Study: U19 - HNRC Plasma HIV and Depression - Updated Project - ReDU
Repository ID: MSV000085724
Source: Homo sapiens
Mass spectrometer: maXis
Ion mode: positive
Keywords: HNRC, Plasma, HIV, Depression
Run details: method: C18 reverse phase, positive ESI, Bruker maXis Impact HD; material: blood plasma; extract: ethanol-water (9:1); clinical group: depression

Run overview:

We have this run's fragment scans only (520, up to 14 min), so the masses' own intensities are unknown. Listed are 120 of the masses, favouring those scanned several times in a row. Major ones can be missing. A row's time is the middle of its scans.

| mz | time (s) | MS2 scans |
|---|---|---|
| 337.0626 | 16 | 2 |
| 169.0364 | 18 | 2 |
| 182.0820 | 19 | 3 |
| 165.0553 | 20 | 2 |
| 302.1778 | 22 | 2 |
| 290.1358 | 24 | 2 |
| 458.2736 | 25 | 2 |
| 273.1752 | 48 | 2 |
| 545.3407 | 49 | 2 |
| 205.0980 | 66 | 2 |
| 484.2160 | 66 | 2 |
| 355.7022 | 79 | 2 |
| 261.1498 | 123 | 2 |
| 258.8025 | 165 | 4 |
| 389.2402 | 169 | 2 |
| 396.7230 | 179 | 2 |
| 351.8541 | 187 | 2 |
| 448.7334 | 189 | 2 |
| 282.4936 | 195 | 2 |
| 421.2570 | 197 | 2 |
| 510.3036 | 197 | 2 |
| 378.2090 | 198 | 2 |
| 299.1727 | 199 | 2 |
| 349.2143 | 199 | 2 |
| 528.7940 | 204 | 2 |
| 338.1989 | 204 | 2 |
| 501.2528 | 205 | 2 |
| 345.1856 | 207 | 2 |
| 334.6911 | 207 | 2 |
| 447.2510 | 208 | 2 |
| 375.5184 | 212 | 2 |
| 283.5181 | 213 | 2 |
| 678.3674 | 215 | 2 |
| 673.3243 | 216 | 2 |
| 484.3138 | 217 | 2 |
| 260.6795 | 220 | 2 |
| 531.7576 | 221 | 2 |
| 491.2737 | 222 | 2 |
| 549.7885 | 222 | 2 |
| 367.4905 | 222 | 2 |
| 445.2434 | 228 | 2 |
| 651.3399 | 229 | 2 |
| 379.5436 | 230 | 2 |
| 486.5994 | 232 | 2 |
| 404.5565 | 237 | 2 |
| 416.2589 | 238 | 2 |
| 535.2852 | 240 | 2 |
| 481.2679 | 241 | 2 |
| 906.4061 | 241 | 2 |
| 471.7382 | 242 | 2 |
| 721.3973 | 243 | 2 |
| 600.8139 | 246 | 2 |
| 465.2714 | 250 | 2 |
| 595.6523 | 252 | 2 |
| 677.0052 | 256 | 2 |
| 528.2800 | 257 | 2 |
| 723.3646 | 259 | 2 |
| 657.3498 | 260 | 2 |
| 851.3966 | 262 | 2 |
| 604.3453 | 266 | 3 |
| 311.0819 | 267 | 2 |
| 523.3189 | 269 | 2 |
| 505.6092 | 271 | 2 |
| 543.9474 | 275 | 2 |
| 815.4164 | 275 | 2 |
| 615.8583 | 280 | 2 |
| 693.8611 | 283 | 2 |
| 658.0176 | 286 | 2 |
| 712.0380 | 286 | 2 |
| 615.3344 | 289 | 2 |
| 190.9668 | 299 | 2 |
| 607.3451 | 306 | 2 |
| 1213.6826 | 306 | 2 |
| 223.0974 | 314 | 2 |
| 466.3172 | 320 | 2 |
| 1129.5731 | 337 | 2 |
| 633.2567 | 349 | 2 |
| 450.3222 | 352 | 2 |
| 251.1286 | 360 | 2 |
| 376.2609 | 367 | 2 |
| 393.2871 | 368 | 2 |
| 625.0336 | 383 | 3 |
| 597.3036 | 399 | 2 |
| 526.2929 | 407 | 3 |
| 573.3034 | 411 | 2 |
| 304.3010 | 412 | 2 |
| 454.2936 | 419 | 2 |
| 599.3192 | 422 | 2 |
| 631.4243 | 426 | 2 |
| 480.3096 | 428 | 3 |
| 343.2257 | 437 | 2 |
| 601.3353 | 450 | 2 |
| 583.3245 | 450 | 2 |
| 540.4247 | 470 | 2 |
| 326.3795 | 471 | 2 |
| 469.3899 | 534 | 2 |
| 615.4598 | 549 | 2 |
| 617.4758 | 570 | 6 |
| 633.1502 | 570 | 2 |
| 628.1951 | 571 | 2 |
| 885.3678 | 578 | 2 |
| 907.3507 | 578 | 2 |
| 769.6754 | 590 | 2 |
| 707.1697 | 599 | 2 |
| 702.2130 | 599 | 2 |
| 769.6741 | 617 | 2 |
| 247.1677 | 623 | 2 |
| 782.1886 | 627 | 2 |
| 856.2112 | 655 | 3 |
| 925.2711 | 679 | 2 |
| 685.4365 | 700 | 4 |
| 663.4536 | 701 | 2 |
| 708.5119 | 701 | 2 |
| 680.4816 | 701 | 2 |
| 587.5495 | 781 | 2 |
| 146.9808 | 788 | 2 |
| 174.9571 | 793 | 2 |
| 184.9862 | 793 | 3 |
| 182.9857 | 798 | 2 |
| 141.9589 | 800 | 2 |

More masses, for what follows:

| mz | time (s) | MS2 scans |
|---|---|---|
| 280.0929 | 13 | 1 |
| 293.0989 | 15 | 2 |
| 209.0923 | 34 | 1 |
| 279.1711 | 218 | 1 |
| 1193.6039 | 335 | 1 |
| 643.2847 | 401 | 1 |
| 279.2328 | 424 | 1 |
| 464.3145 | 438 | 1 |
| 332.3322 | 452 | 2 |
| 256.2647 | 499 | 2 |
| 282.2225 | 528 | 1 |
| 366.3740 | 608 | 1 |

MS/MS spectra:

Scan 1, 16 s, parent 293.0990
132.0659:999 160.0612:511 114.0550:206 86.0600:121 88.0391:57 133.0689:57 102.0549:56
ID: C10H16N2O8, seen as [M+H]+. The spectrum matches EDTA, O=C(O)CN(CCN(CC(=O)O)CC(=O)O)CC(=O)O (MSI level 2). (Organic acids and derivatives / Carboxylic acids and derivatives).
Peak assignments:
m/z 160.0612 C6H10NO4+ (*CCN(CC(=O)O)CC(=O)O)
m/z 132.0659 C5H10NO3+
m/z 114.0550 C5H8NO2+
m/z 102.0549 C4H8NO2+
m/z 88.0391 C3H6NO2+
m/z 86.0600 C4H8NO+

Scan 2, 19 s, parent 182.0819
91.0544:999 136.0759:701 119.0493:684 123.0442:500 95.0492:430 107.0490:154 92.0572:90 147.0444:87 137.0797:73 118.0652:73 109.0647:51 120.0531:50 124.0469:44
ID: [M+H]+ of Tyrosine (C9H11NO3); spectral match. NC(Cc1ccc(O)cc1)C(=O)O. Class: Carboxylic acids and derivatives.
Peak assignments:
m/z 147.0444 C9H7O2+ loss of H2O + NH3
m/z 136.0759 C8H10NO+ tyrosine immonium
m/z 123.0442 C7H7O2+ loss of C2H5NO
m/z 119.0493 C8H7O+ loss of CH5NO2
m/z 118.0652 C8H8N+ loss of CH2O2 + H2O
m/z 109.0647 C7H9O+ (*Cc1ccc(O)cc1)
m/z 107.0490 C7H7O+ hydroxybenzyl
m/z 95.0492 C6H7O+ (*c1ccc(O)cc1)
m/z 91.0544 C7H7+ benzyl/tropylium

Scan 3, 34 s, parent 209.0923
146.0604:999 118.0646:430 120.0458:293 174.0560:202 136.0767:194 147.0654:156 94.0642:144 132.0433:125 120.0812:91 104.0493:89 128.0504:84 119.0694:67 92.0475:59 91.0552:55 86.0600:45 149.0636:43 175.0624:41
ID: Neutral formula C10H12N2O3 ([M+H]+); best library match Kynurenine, SMILES Nc1ccccc1C(=O)CC(N)C(=O)O.
Peak assignments:
m/z 174.0560 C10H8NO2+ loss of H2O + NH3
m/z 146.0604 C9H8NO+ loss of CH5NO2
m/z 136.0767 C8H10NO+ (*CC(=O)c1ccccc1N)
m/z 128.0504 C9H6N+
m/z 118.0646 C8H8N+ loss of C2H5NO3
m/z 104.0493 C7H6N+
m/z 91.0552 C7H7+

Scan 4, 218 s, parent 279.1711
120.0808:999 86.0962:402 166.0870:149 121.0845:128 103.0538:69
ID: Tentatively H-Phe-Leu-OH, CC(C)CC(NC(=O)C(N)Cc1ccccc1)C(=O)O or a related isomer (C15H22N2O3, [M+H]+). (p = 0.54). Likely class: Carboxylic acids and derivatives.
Peak assignments:
m/z 166.0870 C9H12NO2+
m/z 120.0808 C8H10N+
m/z 103.0538 C8H7+
m/z 86.0962 C5H12N+

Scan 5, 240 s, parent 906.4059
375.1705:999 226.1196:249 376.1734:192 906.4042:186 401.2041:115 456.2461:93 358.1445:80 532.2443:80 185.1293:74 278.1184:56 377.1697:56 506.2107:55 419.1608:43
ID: Tentatively CSCCC(NC(=O)C(CCC(N)=O)NC(=O)C1CCCN1C(=O)C(CCSC)NC(=O)C(CC(=O)O)NC(=O)C(NC(=O)C(CC(C)C)NC(=O)C(C)N)C(C)O)C(=O)O or a related isomer (C37H63N9O13S2, [M+H]+). (p = 0.52).
Candidates for C37H63N9O13S2 [M+H]+, with the chance of each:
0.40 CSCCC(NC(=O)C(CCC(N)=O)NC(=O)C1CCCN1C(=O)C(CCSC)NC(=O)C(CC(=O)O)NC(=O)C(NC(=O)C(CC(C)C)NC(=O)C(C)N)C(C)O)C(=O)O
0.03 CSCCC(NC(=O)C(CCC(N)=O)NC(=O)C1CCCN1C(=O)C(CCSC)NC(=O)C(CC(=O)O)NC(=O)C(NC(=O)C(C)NC(=O)C(N)CC(C)C)C(C)O)C(=O)O (in silico)
0.57 none of these
Peak assignments:
m/z 906.4042 precursor
m/z 185.1293 C9H17N2O2+

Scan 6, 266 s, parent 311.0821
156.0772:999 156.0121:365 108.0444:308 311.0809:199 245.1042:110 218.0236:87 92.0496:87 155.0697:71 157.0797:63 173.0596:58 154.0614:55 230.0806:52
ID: [M+H]+ of C12H14N4O4S, probably Sulfadimethoxine, COc1cc(NS(=O)(=O)c2ccc(N)cc2)nc(OC)n1. (p = 0.79).
Candidates for C12H14N4O4S [M+H]+, with the chance of each:
0.79 Sulfadimethoxine, COc1cc(NS(=O)(=O)c2ccc(N)cc2)nc(OC)n1
0.09 sulphamoprine, COc1cc(OC)nc(NS(=O)(=O)c2ccc(N)cc2)n1
0.05 Sulfadoxine, COc1ncnc(NS(=O)(=O)c2ccc(N)cc2)c1OC
0.07 none of these
Peak assignments:
m/z 311.0809 precursor
m/z 245.1042 C12H13N4O2+ loss of H2O2S
m/z 218.0236 C6H8N3O4S+ (*S(=O)(=O)Nc1cc(OC)nc(OC)n1)
m/z 156.0772 C6H10N3O2+ (*Nc1cc(OC)nc(OC)n1)
m/z 156.0121 C6H6NO2S+ (*S(=O)(=O)c1ccc(N)cc1)
m/z 155.0697 C8H11O3+
m/z 154.0614 C6H8N3O2+ (*Nc1cc(OC)nc(OC)n1)
m/z 108.0444 C6H6NO+
m/z 92.0496 C6H6N+ (*c1ccc(N)cc1)

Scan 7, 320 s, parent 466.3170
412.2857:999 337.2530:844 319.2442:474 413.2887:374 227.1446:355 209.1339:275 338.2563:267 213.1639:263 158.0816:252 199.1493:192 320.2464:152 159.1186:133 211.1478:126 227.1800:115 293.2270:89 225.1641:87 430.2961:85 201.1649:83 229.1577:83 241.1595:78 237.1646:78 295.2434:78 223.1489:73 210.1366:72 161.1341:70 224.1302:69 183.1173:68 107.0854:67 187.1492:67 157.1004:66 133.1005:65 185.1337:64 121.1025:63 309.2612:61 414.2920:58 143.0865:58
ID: [M+H]+ of C26H43NO6. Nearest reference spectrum glycocholic acid, C12CCC(C(C)CCC(=O)NCC(=O)O)C1(C)C(O)CC1C2C(O)CC2CC(O)CCC21C; the fit is partial, so an isomer is as likely. Could also be glycohyocholic acid (CC(CCC(=O)NCC(=O)O)C1CCC2C3C(O)C(O)C4CC(O)CCC4(C)C3CCC12C). Class: Steroids and steroid derivatives.
Peak assignments:
m/z 412.2857 C26H38NO3+ loss of 3 H2O
m/z 337.2530 C24H33O+
m/z 319.2442 C24H31+
m/z 237.1646 C18H21+
m/z 229.1577 C16H21O+
m/z 227.1800 C17H23+
m/z 227.1446 C16H19O+
m/z 225.1641 C17H21+
m/z 223.1489 C17H19+
m/z 213.1639 C16H21+
m/z 211.1478 C16H19+
m/z 209.1339 C16H17+
m/z 201.1649 C15H21+
m/z 199.1493 C15H19+
m/z 187.1492 C14H19+
m/z 185.1337 C14H17+
m/z 183.1173 C14H15+
m/z 158.0816 C7H12NO3+
m/z 143.0865 C11H11+
m/z 133.1005 C10H13+
m/z 107.0854 C8H11+

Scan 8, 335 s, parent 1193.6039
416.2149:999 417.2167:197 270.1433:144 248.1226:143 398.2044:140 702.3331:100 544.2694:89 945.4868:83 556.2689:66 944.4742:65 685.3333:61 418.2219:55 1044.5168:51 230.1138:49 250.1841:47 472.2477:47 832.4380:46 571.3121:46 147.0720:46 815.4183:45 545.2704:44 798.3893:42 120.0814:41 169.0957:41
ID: A weak lead: LPI 18:2, C27H49O12P, [2M+H]+. Another ion of the same compound would help confirm this. (p = 0.51).
Peak assignments:
m/z 416.2149 C31H28O+•
m/z 398.2044 C31H26+•

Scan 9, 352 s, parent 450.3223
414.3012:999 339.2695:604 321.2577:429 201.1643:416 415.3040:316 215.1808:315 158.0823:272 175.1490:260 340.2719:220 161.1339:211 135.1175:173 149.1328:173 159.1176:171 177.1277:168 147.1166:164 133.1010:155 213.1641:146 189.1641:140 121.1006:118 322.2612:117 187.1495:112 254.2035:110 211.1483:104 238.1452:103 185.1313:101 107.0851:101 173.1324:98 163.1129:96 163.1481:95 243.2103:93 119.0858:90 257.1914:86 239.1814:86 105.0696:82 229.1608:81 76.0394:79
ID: Putatively Glycoursodeoxycholic acid (C26H43NO5, [M+H]+): C12C(O)CC3CC(O)CCC3(C)C1CCC1(C)C(C(C)CCC(=O)NCC(=O)O)CCC21 Could also be glycodeoxycholic acid (CC(CCC(=O)NCC(=O)O)C1CCC2C3CCC4CC(O)CCC4(C)C3CC(O)C12C). (Steroids and steroid derivatives).
Peak assignments:
m/z 414.3012 C26H40NO3+ loss of 2 H2O
m/z 339.2695 C24H35O+
m/z 321.2577 C24H33+
m/z 257.1914 C18H25O+
m/z 243.2103 C18H27+
m/z 238.1452 C13H20NO3+
m/z 215.1808 C16H23+
m/z 213.1641 C16H21+
m/z 211.1483 C16H19+
m/z 201.1643 C15H21+
m/z 189.1641 C14H21+
m/z 187.1495 C14H19+
m/z 177.1277 C12H17O+
m/z 175.1490 C13H19+
m/z 173.1324 C13H17+
m/z 163.1481 C12H19+
m/z 163.1129 C11H15O+
m/z 159.1176 C12H15+
m/z 158.0823 C7H12NO3+
m/z 149.1328 C11H17+
m/z 147.1166 C11H15+
m/z 135.1175 C10H15+
m/z 133.1010 C10H13+
m/z 121.1006 C9H13+
m/z 119.0858 C9H11+
m/z 107.0851 C8H11+
m/z 105.0696 C8H9+
m/z 76.0394 C2H6NO2+

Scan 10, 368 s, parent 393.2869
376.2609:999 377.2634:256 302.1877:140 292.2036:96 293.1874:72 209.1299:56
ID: Tentatively CC(C)(C)C(=O)Nc1cc(NC(=O)C(C)(C)C)cc(NC(=O)C(C)(C)C)c1 (C21H33N3O3, [M+NH4]+). (p = 0.67). Likely class: Benzene and substituted derivatives.
Candidates for C21H33N3O3 [M+NH4]+, with the chance of each:
0.67 CC(C)(C)C(=O)Nc1cc(NC(=O)C(C)(C)C)cc(NC(=O)C(C)(C)C)c1
0.05 N-[3,5-bis(2-methylbutanoylamino)phenyl]-2-methylbutanamide, CCC(C)C(=O)Nc1cc(NC(=O)C(C)CC)cc(NC(=O)C(C)CC)c1
0.28 none of these
Peak assignments:
m/z 376.2609 C21H34N3O3+ loss of NH3
m/z 302.1877 C19H26O3+•
m/z 293.1874 C16H25N2O3+
m/z 292.2036 C16H26N3O2+
m/z 209.1299 C11H17N2O2+

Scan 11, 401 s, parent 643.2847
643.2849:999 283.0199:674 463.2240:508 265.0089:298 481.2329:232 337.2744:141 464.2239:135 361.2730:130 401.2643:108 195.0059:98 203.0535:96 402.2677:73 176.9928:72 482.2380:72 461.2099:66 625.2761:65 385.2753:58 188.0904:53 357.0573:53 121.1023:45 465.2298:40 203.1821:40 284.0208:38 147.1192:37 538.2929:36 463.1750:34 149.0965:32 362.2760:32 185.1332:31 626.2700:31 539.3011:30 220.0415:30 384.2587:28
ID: A weak lead: LPI 20:4, C29H49O12P, [M+Na]+. (p = 0.56).
Peak assignments:
m/z 643.2849 precursor
m/z 625.2761 C29H47NaO11P+ loss of H2O
m/z 539.3011 C25H48O10P+
m/z 481.2329 C23H39NaO7P+
m/z 463.2240 C23H37NaO6P+
m/z 463.1750 C20H32O10P+
m/z 461.2099 C23H35NaO6P+
m/z 385.2753 C25H37O3+
m/z 337.2744 C21H37O3+
m/z 283.0199 C6H13NaO9P+
m/z 265.0089 C6H11NaO8P+
m/z 203.0535 C6H12NaO6+
m/z 185.1332 C14H17+
m/z 176.9928 C3H7NaO5P+
m/z 149.0965 C10H13O+
m/z 121.1023 C9H13+

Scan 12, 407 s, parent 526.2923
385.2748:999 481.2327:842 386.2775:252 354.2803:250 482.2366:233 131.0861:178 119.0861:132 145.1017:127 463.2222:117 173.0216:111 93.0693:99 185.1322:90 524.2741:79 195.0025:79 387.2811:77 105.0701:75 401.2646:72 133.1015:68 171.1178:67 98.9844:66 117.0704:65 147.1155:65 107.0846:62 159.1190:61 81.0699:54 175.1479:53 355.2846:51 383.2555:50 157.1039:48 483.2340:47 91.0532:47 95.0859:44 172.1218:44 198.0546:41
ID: lysophosphatidylethanolamine; LPE 22:6; C27H44NO7P; [M+H]+.
Peak assignments:
m/z 385.2748 C25H37O3+
m/z 383.2555 C18H40O6P+
m/z 354.2803 C24H36NO+
m/z 198.0546 C12H8NO2+
m/z 185.1322 C14H17+
m/z 175.1479 C13H19+
m/z 173.0216 C3H10O6P+
m/z 171.1178 C13H15+
m/z 145.1017 C11H13+
m/z 133.1015 C10H13+
m/z 131.0861 C10H11+
m/z 119.0861 C9H11+
m/z 117.0704 C9H9+
m/z 105.0701 C8H9+
m/z 98.9844 H4O4P+
m/z 95.0859 C7H11+
m/z 93.0693 C7H9+
m/z 81.0699 C6H9+

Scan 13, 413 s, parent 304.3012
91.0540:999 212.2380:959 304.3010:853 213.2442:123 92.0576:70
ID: [M]+ of C21H38N: Benzododecinium, CCCCCCCCCCCC[N+](C)(C)Cc1ccccc1, or an isomer much like it. (p = 0.96).
Peak assignments:
m/z 304.3010 precursor
m/z 212.2380 C14H30N+ loss of C7H8
m/z 91.0540 C7H7+

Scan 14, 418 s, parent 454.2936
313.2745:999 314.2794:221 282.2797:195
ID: [M+H]+ of LPE 16:0, C21H44NO7P (rule-based lipid annotation).
Peak assignments:
m/z 313.2745 C19H37O3+
m/z 282.2797 C18H36NO+

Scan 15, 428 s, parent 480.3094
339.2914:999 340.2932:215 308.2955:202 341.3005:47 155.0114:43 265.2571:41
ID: Lipid: LPE 18:1 (C23H46NO7P, [M+H]+). The chain is known only by its carbons and double bonds.
Peak assignments:
m/z 339.2914 C21H39O3+
m/z 308.2955 C20H38NO+
m/z 155.0114 C3H8O5P+

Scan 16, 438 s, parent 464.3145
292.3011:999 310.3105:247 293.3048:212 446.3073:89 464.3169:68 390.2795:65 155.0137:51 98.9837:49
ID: LPE O-18:2, C23H46NO6P, [M+H]+ (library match). Double-bond position and branching are not determined. Belongs to ether lysophosphatidylethanolamine.
Peak assignments:
m/z 464.3169 precursor
m/z 390.2795 C20H41NO4P+ loss of C3H6O2
m/z 310.3105 C20H40NO+
m/z 292.3011 C20H38N+

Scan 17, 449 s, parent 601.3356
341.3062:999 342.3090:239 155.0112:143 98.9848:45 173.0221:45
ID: Likely the lipid LPI 18:0 (C27H53O12P, [M+H]+). (p = 0.78).
Peak assignments:
m/z 341.3062 C21H41O3+
m/z 173.0221 C3H10O6P+
m/z 155.0112 C3H8O5P+
m/z 98.9848 H4O4P+

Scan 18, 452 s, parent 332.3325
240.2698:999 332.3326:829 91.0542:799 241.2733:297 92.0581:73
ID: [M]+ of C23H42N: Benzyl-dimethyl-tetradecylammonium, CCCCCCCCCCCCCC[N+](C)(C)Cc1ccccc1, or an isomer much like it. (p = 0.97). Likely class: Benzene and substituted derivatives.
Peak assignments:
m/z 332.3326 precursor
m/z 240.2698 C16H34N+ loss of C7H8
m/z 91.0542 C7H7+

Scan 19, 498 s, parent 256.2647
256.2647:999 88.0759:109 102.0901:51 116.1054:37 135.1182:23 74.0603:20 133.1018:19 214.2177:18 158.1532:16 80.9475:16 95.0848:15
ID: Tentatively Palmitamide, CCCCCCCCCCCCCCCC(N)=O or a related isomer (C16H33NO, [M+H]+). (p = 0.64). Likely class: Fatty Acyls.
Candidates for C16H33NO [M+H]+, with the chance of each:
0.47 Palmitamide, CCCCCCCCCCCCCCCC(N)=O
0.05 N-methylpentadecanamide, CCCCCCCCCCCCCCC(=O)NC
0.48 none of these
Peak assignments:
m/z 256.2647 precursor
m/z 214.2177 C13H28NO+ loss of C3H6
m/z 158.1532 C9H20NO+ loss of C7H14
m/z 95.0848 C7H11+
m/z 88.0759 C4H10NO+
m/z 74.0603 C3H8NO+

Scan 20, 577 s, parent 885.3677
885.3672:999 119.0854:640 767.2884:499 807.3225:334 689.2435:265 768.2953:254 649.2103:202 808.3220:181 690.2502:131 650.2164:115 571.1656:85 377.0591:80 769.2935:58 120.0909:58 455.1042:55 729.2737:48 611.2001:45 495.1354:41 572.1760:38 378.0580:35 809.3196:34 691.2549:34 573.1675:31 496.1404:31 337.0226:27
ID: Tentatively CC(C)(c1ccccc1)c1ccc(OP2(=O)OCC3(CO2)COP(=O)(Oc2ccc(C(C)(C)c4ccccc4)cc2C(C)(C)c2ccccc2)OC3)c(C(C)(C)c2ccccc2)c1 (C53H58O8P2, [M+H]+). (p = 0.55).
Candidates for C53H58O8P2 [M+H]+, with the chance of each:
0.55 CC(C)(c1ccccc1)c1ccc(OP2(=O)OCC3(CO2)COP(=O)(Oc2ccc(C(C)(C)c4ccccc4)cc2C(C)(C)c2ccccc2)OC3)c(C(C)(C)c2ccccc2)c1
0.45 none of these
Peak assignments:
m/z 885.3672 precursor
m/z 809.3196 C50H51O6P2+ loss of C3H8O2
m/z 807.3225 C47H53O8P2+ loss of C6H6
m/z 729.2737 C41H47O8P2+
m/z 119.0854 C9H11+

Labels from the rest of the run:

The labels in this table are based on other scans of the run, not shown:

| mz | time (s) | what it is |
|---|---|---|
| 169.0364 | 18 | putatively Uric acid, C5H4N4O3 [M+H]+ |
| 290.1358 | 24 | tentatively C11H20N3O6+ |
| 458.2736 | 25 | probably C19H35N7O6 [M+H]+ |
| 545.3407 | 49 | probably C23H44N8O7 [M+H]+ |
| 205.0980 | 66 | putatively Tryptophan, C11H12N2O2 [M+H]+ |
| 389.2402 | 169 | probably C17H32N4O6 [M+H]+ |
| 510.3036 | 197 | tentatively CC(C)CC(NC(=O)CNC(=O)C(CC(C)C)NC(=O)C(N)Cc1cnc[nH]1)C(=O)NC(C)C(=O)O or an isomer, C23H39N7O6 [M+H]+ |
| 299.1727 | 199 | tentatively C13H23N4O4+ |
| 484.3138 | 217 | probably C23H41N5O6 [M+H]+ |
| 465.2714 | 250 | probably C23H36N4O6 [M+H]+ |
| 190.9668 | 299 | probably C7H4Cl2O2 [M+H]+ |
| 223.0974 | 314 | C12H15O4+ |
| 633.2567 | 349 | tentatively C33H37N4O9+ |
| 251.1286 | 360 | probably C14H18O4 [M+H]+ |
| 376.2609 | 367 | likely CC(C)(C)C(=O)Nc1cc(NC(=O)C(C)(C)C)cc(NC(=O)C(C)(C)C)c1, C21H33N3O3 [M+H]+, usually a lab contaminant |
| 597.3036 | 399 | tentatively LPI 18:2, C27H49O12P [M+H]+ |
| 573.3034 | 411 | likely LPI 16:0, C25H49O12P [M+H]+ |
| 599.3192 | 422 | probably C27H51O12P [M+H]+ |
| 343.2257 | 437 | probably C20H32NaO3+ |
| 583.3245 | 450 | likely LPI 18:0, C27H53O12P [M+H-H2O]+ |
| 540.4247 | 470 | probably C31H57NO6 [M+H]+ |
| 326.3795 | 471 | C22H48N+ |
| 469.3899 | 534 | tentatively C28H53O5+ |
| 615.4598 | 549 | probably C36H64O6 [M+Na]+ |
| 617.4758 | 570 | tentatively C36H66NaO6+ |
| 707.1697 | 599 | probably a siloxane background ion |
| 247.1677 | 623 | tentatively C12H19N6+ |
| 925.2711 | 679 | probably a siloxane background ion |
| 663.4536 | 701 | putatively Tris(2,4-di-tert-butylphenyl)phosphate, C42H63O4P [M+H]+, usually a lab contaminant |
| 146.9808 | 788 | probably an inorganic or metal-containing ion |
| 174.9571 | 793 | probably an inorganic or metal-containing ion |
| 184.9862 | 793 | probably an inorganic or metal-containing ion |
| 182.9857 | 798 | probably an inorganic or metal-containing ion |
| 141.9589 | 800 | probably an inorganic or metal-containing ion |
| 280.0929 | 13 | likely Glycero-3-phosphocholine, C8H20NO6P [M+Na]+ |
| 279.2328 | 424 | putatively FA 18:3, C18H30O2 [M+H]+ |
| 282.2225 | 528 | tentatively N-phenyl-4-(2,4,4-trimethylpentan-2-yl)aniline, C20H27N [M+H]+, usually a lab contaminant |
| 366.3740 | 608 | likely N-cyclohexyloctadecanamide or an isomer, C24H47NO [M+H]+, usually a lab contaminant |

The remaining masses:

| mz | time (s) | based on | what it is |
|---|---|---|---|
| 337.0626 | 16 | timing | probably [M+2Na-H]+ of the molecule that gives 293.0989 (putatively EDTA), usually a lab contaminant |
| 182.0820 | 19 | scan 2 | putatively Tyrosine, C9H11NO3 [M+H]+ |
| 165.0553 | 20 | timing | probably [M+H-NH3]+ of the molecule that gives 182.0820 (putatively Tyrosine) |
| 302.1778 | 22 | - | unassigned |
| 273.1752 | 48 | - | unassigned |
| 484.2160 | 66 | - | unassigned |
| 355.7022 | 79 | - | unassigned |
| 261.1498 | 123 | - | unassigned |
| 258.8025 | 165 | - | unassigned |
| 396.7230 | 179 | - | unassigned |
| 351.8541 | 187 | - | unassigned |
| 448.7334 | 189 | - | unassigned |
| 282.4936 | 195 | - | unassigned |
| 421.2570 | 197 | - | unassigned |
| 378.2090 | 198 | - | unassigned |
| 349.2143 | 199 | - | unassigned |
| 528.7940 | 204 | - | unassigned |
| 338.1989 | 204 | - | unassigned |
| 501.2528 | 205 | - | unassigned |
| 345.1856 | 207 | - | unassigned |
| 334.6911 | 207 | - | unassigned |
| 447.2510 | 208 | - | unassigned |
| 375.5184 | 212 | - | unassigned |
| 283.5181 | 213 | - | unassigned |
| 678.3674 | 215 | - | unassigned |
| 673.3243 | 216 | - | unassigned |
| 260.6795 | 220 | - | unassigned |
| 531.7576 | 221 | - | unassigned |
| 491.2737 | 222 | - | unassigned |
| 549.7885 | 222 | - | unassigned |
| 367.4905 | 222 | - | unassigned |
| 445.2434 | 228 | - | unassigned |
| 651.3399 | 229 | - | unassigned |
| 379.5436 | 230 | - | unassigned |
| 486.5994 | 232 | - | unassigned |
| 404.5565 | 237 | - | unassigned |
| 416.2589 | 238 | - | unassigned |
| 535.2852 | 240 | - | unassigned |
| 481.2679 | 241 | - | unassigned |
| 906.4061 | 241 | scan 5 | tentatively CSCCC(NC(=O)C(CCC(N)=O)NC(=O)C1CCCN1C(=O)C(CCSC)NC(=O)C(CC(=O)O)NC(=O)C(NC(=O)C(CC(C)C)NC(=O)C(C)N)C(C)O)C(=O)O or an isomer, C37H63N9O13S2 [M+H]+ |
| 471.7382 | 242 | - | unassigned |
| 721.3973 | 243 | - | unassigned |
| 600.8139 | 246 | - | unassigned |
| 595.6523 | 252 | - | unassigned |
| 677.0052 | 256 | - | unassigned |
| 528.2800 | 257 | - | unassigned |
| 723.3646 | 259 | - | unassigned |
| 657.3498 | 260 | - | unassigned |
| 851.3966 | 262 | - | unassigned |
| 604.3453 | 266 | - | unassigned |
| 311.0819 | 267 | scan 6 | likely Sulfadimethoxine, C12H14N4O4S [M+H]+, often an added standard |
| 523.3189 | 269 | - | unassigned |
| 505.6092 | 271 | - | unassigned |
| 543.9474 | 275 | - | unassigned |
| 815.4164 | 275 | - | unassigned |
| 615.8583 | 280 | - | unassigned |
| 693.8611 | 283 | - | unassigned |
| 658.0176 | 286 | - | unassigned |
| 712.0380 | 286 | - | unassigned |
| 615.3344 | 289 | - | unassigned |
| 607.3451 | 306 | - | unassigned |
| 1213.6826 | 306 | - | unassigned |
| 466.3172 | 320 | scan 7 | tentatively glycocholic acid or an isomer, C26H43NO6 [M+H]+ |
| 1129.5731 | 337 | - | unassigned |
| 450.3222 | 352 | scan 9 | putatively Glycoursodeoxycholic acid or an isomer, C26H43NO5 [M+H]+ |
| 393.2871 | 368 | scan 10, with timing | probably [M+NH4]+ of the molecule that gives 376.2609 (C21H33N3O3), usually a lab contaminant |
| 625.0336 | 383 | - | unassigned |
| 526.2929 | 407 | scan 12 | LPE 22:6, C27H44NO7P [M+H]+ |
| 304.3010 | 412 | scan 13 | Benzododecinium or an isomer, C21H38N [M]+, usually a lab contaminant |
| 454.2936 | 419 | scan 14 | LPE 16:0, C21H44NO7P [M+H]+ |
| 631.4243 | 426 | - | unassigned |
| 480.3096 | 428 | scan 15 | LPE 18:1, C23H46NO7P [M+H]+ |
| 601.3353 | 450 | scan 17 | likely LPI 18:0, C27H53O12P [M+H]+ |
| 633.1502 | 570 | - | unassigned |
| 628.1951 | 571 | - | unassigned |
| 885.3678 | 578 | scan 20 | tentatively CC(C)(c1ccccc1)c1ccc(OP2(=O)OCC3(CO2)COP(=O)(Oc2ccc(C(C)(C)c4ccccc4)cc2C(C)(C)c2ccccc2)OC3)c(C(C)(C)c2ccccc2)c1, C53H58O8P2 [M+H]+, usually a lab contaminant |
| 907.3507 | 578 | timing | probably [M+Na]+ of the molecule that gives 885.3678 (C53H58O8P2), usually a lab contaminant |
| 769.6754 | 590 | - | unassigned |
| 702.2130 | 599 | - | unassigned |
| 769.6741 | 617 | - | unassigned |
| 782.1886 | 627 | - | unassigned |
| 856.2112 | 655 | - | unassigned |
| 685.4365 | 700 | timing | probably [M+Na]+ of the molecule that gives 663.4536 (putatively Tris(2,4-di-tert-butylphenyl)phosphate), usually a lab contaminant |
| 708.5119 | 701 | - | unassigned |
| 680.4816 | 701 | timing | probably [M+NH4]+ of the molecule that gives 663.4536 (putatively Tris(2,4-di-tert-butylphenyl)phosphate), usually a lab contaminant |
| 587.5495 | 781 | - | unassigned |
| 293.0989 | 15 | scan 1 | putatively EDTA, C10H16N2O8 [M+H]+, usually a lab contaminant |
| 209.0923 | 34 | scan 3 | putatively Kynurenine, C10H12N2O3 [M+H]+ |
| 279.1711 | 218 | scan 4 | tentatively H-Phe-Leu-OH or an isomer, C15H22N2O3 [M+H]+ |
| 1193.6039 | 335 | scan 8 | tentatively LPI 18:2, C27H49O12P [2M+H]+ |
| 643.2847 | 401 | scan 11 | tentatively LPI 20:4, C29H49O12P [M+Na]+ |
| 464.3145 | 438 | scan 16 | putatively LPE O-18:2, C23H46NO6P [M+H]+ |
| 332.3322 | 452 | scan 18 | Benzyl-dimethyl-tetradecylammonium or an isomer, C23H42N [M]+, usually a lab contaminant |
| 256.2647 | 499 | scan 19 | tentatively Palmitamide or an isomer, C16H33NO [M+H]+, usually a lab contaminant |

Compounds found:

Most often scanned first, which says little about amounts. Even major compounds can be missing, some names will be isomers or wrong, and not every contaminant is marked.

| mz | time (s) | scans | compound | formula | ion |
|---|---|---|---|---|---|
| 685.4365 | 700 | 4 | putatively Tris(2,4-di-tert-butylphenyl)phosphate, usually a lab contaminant | C42H63O4P | probably [M+Na]+ |
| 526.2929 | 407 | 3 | LPE 22:6 | C27H44NO7P | [M+H]+ |
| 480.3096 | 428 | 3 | LPE 18:1 | C23H46NO7P | [M+H]+ |
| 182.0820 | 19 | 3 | putatively Tyrosine | C9H11NO3 | [M+H]+ |
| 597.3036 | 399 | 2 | tentatively LPI 18:2 | C27H49O12P | [M+H]+ |
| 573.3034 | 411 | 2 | likely LPI 16:0 | C25H49O12P | [M+H]+ |
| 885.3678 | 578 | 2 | tentatively CC(C)(c1ccccc1)c1ccc(OP2(=O)OCC3(CO2)COP(=O)(Oc2ccc(C(C)(C)c4ccccc4)cc2C(C)(C)c2ccccc2)OC3)c(C(C)(C)c2ccccc2)c1, usually a lab contaminant | C53H58O8P2 | [M+H]+ |
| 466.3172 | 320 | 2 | tentatively glycocholic acid or an isomer | C26H43NO6 | [M+H]+ |
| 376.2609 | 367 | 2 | likely CC(C)(C)C(=O)Nc1cc(NC(=O)C(C)(C)C)cc(NC(=O)C(C)(C)C)c1, usually a lab contaminant | C21H33N3O3 | [M+H]+ |
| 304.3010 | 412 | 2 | Benzododecinium or an isomer, usually a lab contaminant | C21H38N | [M]+ |
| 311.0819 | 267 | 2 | likely Sulfadimethoxine, often an added standard | C12H14N4O4S | [M+H]+ |
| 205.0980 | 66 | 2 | putatively Tryptophan | C11H12N2O2 | [M+H]+ |
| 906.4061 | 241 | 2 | tentatively CSCCC(NC(=O)C(CCC(N)=O)NC(=O)C1CCCN1C(=O)C(CCSC)NC(=O)C(CC(=O)O)NC(=O)C(NC(=O)C(CC(C)C)NC(=O)C(C)N)C(C)O)C(=O)O or an isomer | C37H63N9O13S2 | [M+H]+ |
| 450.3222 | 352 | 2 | putatively Glycoursodeoxycholic acid or an isomer | C26H43NO5 | [M+H]+ |
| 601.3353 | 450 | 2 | likely LPI 18:0 | C27H53O12P | [M+H]+ |
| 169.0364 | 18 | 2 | putatively Uric acid | C5H4N4O3 | [M+H]+ |
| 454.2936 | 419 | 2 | LPE 16:0 | C21H44NO7P | [M+H]+ |
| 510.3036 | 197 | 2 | tentatively CC(C)CC(NC(=O)CNC(=O)C(CC(C)C)NC(=O)C(N)Cc1cnc[nH]1)C(=O)NC(C)C(=O)O or an isomer | C23H39N7O6 | [M+H]+ |
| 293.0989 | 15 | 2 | putatively EDTA, usually a lab contaminant | C10H16N2O8 | [M+H]+ |
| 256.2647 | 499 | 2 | tentatively Palmitamide or an isomer, usually a lab contaminant | C16H33NO | [M+H]+ |
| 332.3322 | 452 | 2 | Benzyl-dimethyl-tetradecylammonium or an isomer, usually a lab contaminant | C23H42N | [M]+ |
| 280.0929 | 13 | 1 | likely Glycero-3-phosphocholine | C8H20NO6P | [M+Na]+ |
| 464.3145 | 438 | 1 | putatively LPE O-18:2 | C23H46NO6P | [M+H]+ |
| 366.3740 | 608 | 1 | likely N-cyclohexyloctadecanamide or an isomer, usually a lab contaminant | C24H47NO | [M+H]+ |
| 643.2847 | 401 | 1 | tentatively LPI 20:4 | C29H49O12P | [M+Na]+ |
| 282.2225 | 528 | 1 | tentatively N-phenyl-4-(2,4,4-trimethylpentan-2-yl)aniline, usually a lab contaminant | C20H27N | [M+H]+ |
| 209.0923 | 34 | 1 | putatively Kynurenine | C10H12N2O3 | [M+H]+ |
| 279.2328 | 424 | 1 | putatively FA 18:3 | C18H30O2 | [M+H]+ |
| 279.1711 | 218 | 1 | tentatively H-Phe-Leu-OH or an isomer | C15H22N2O3 | [M+H]+ |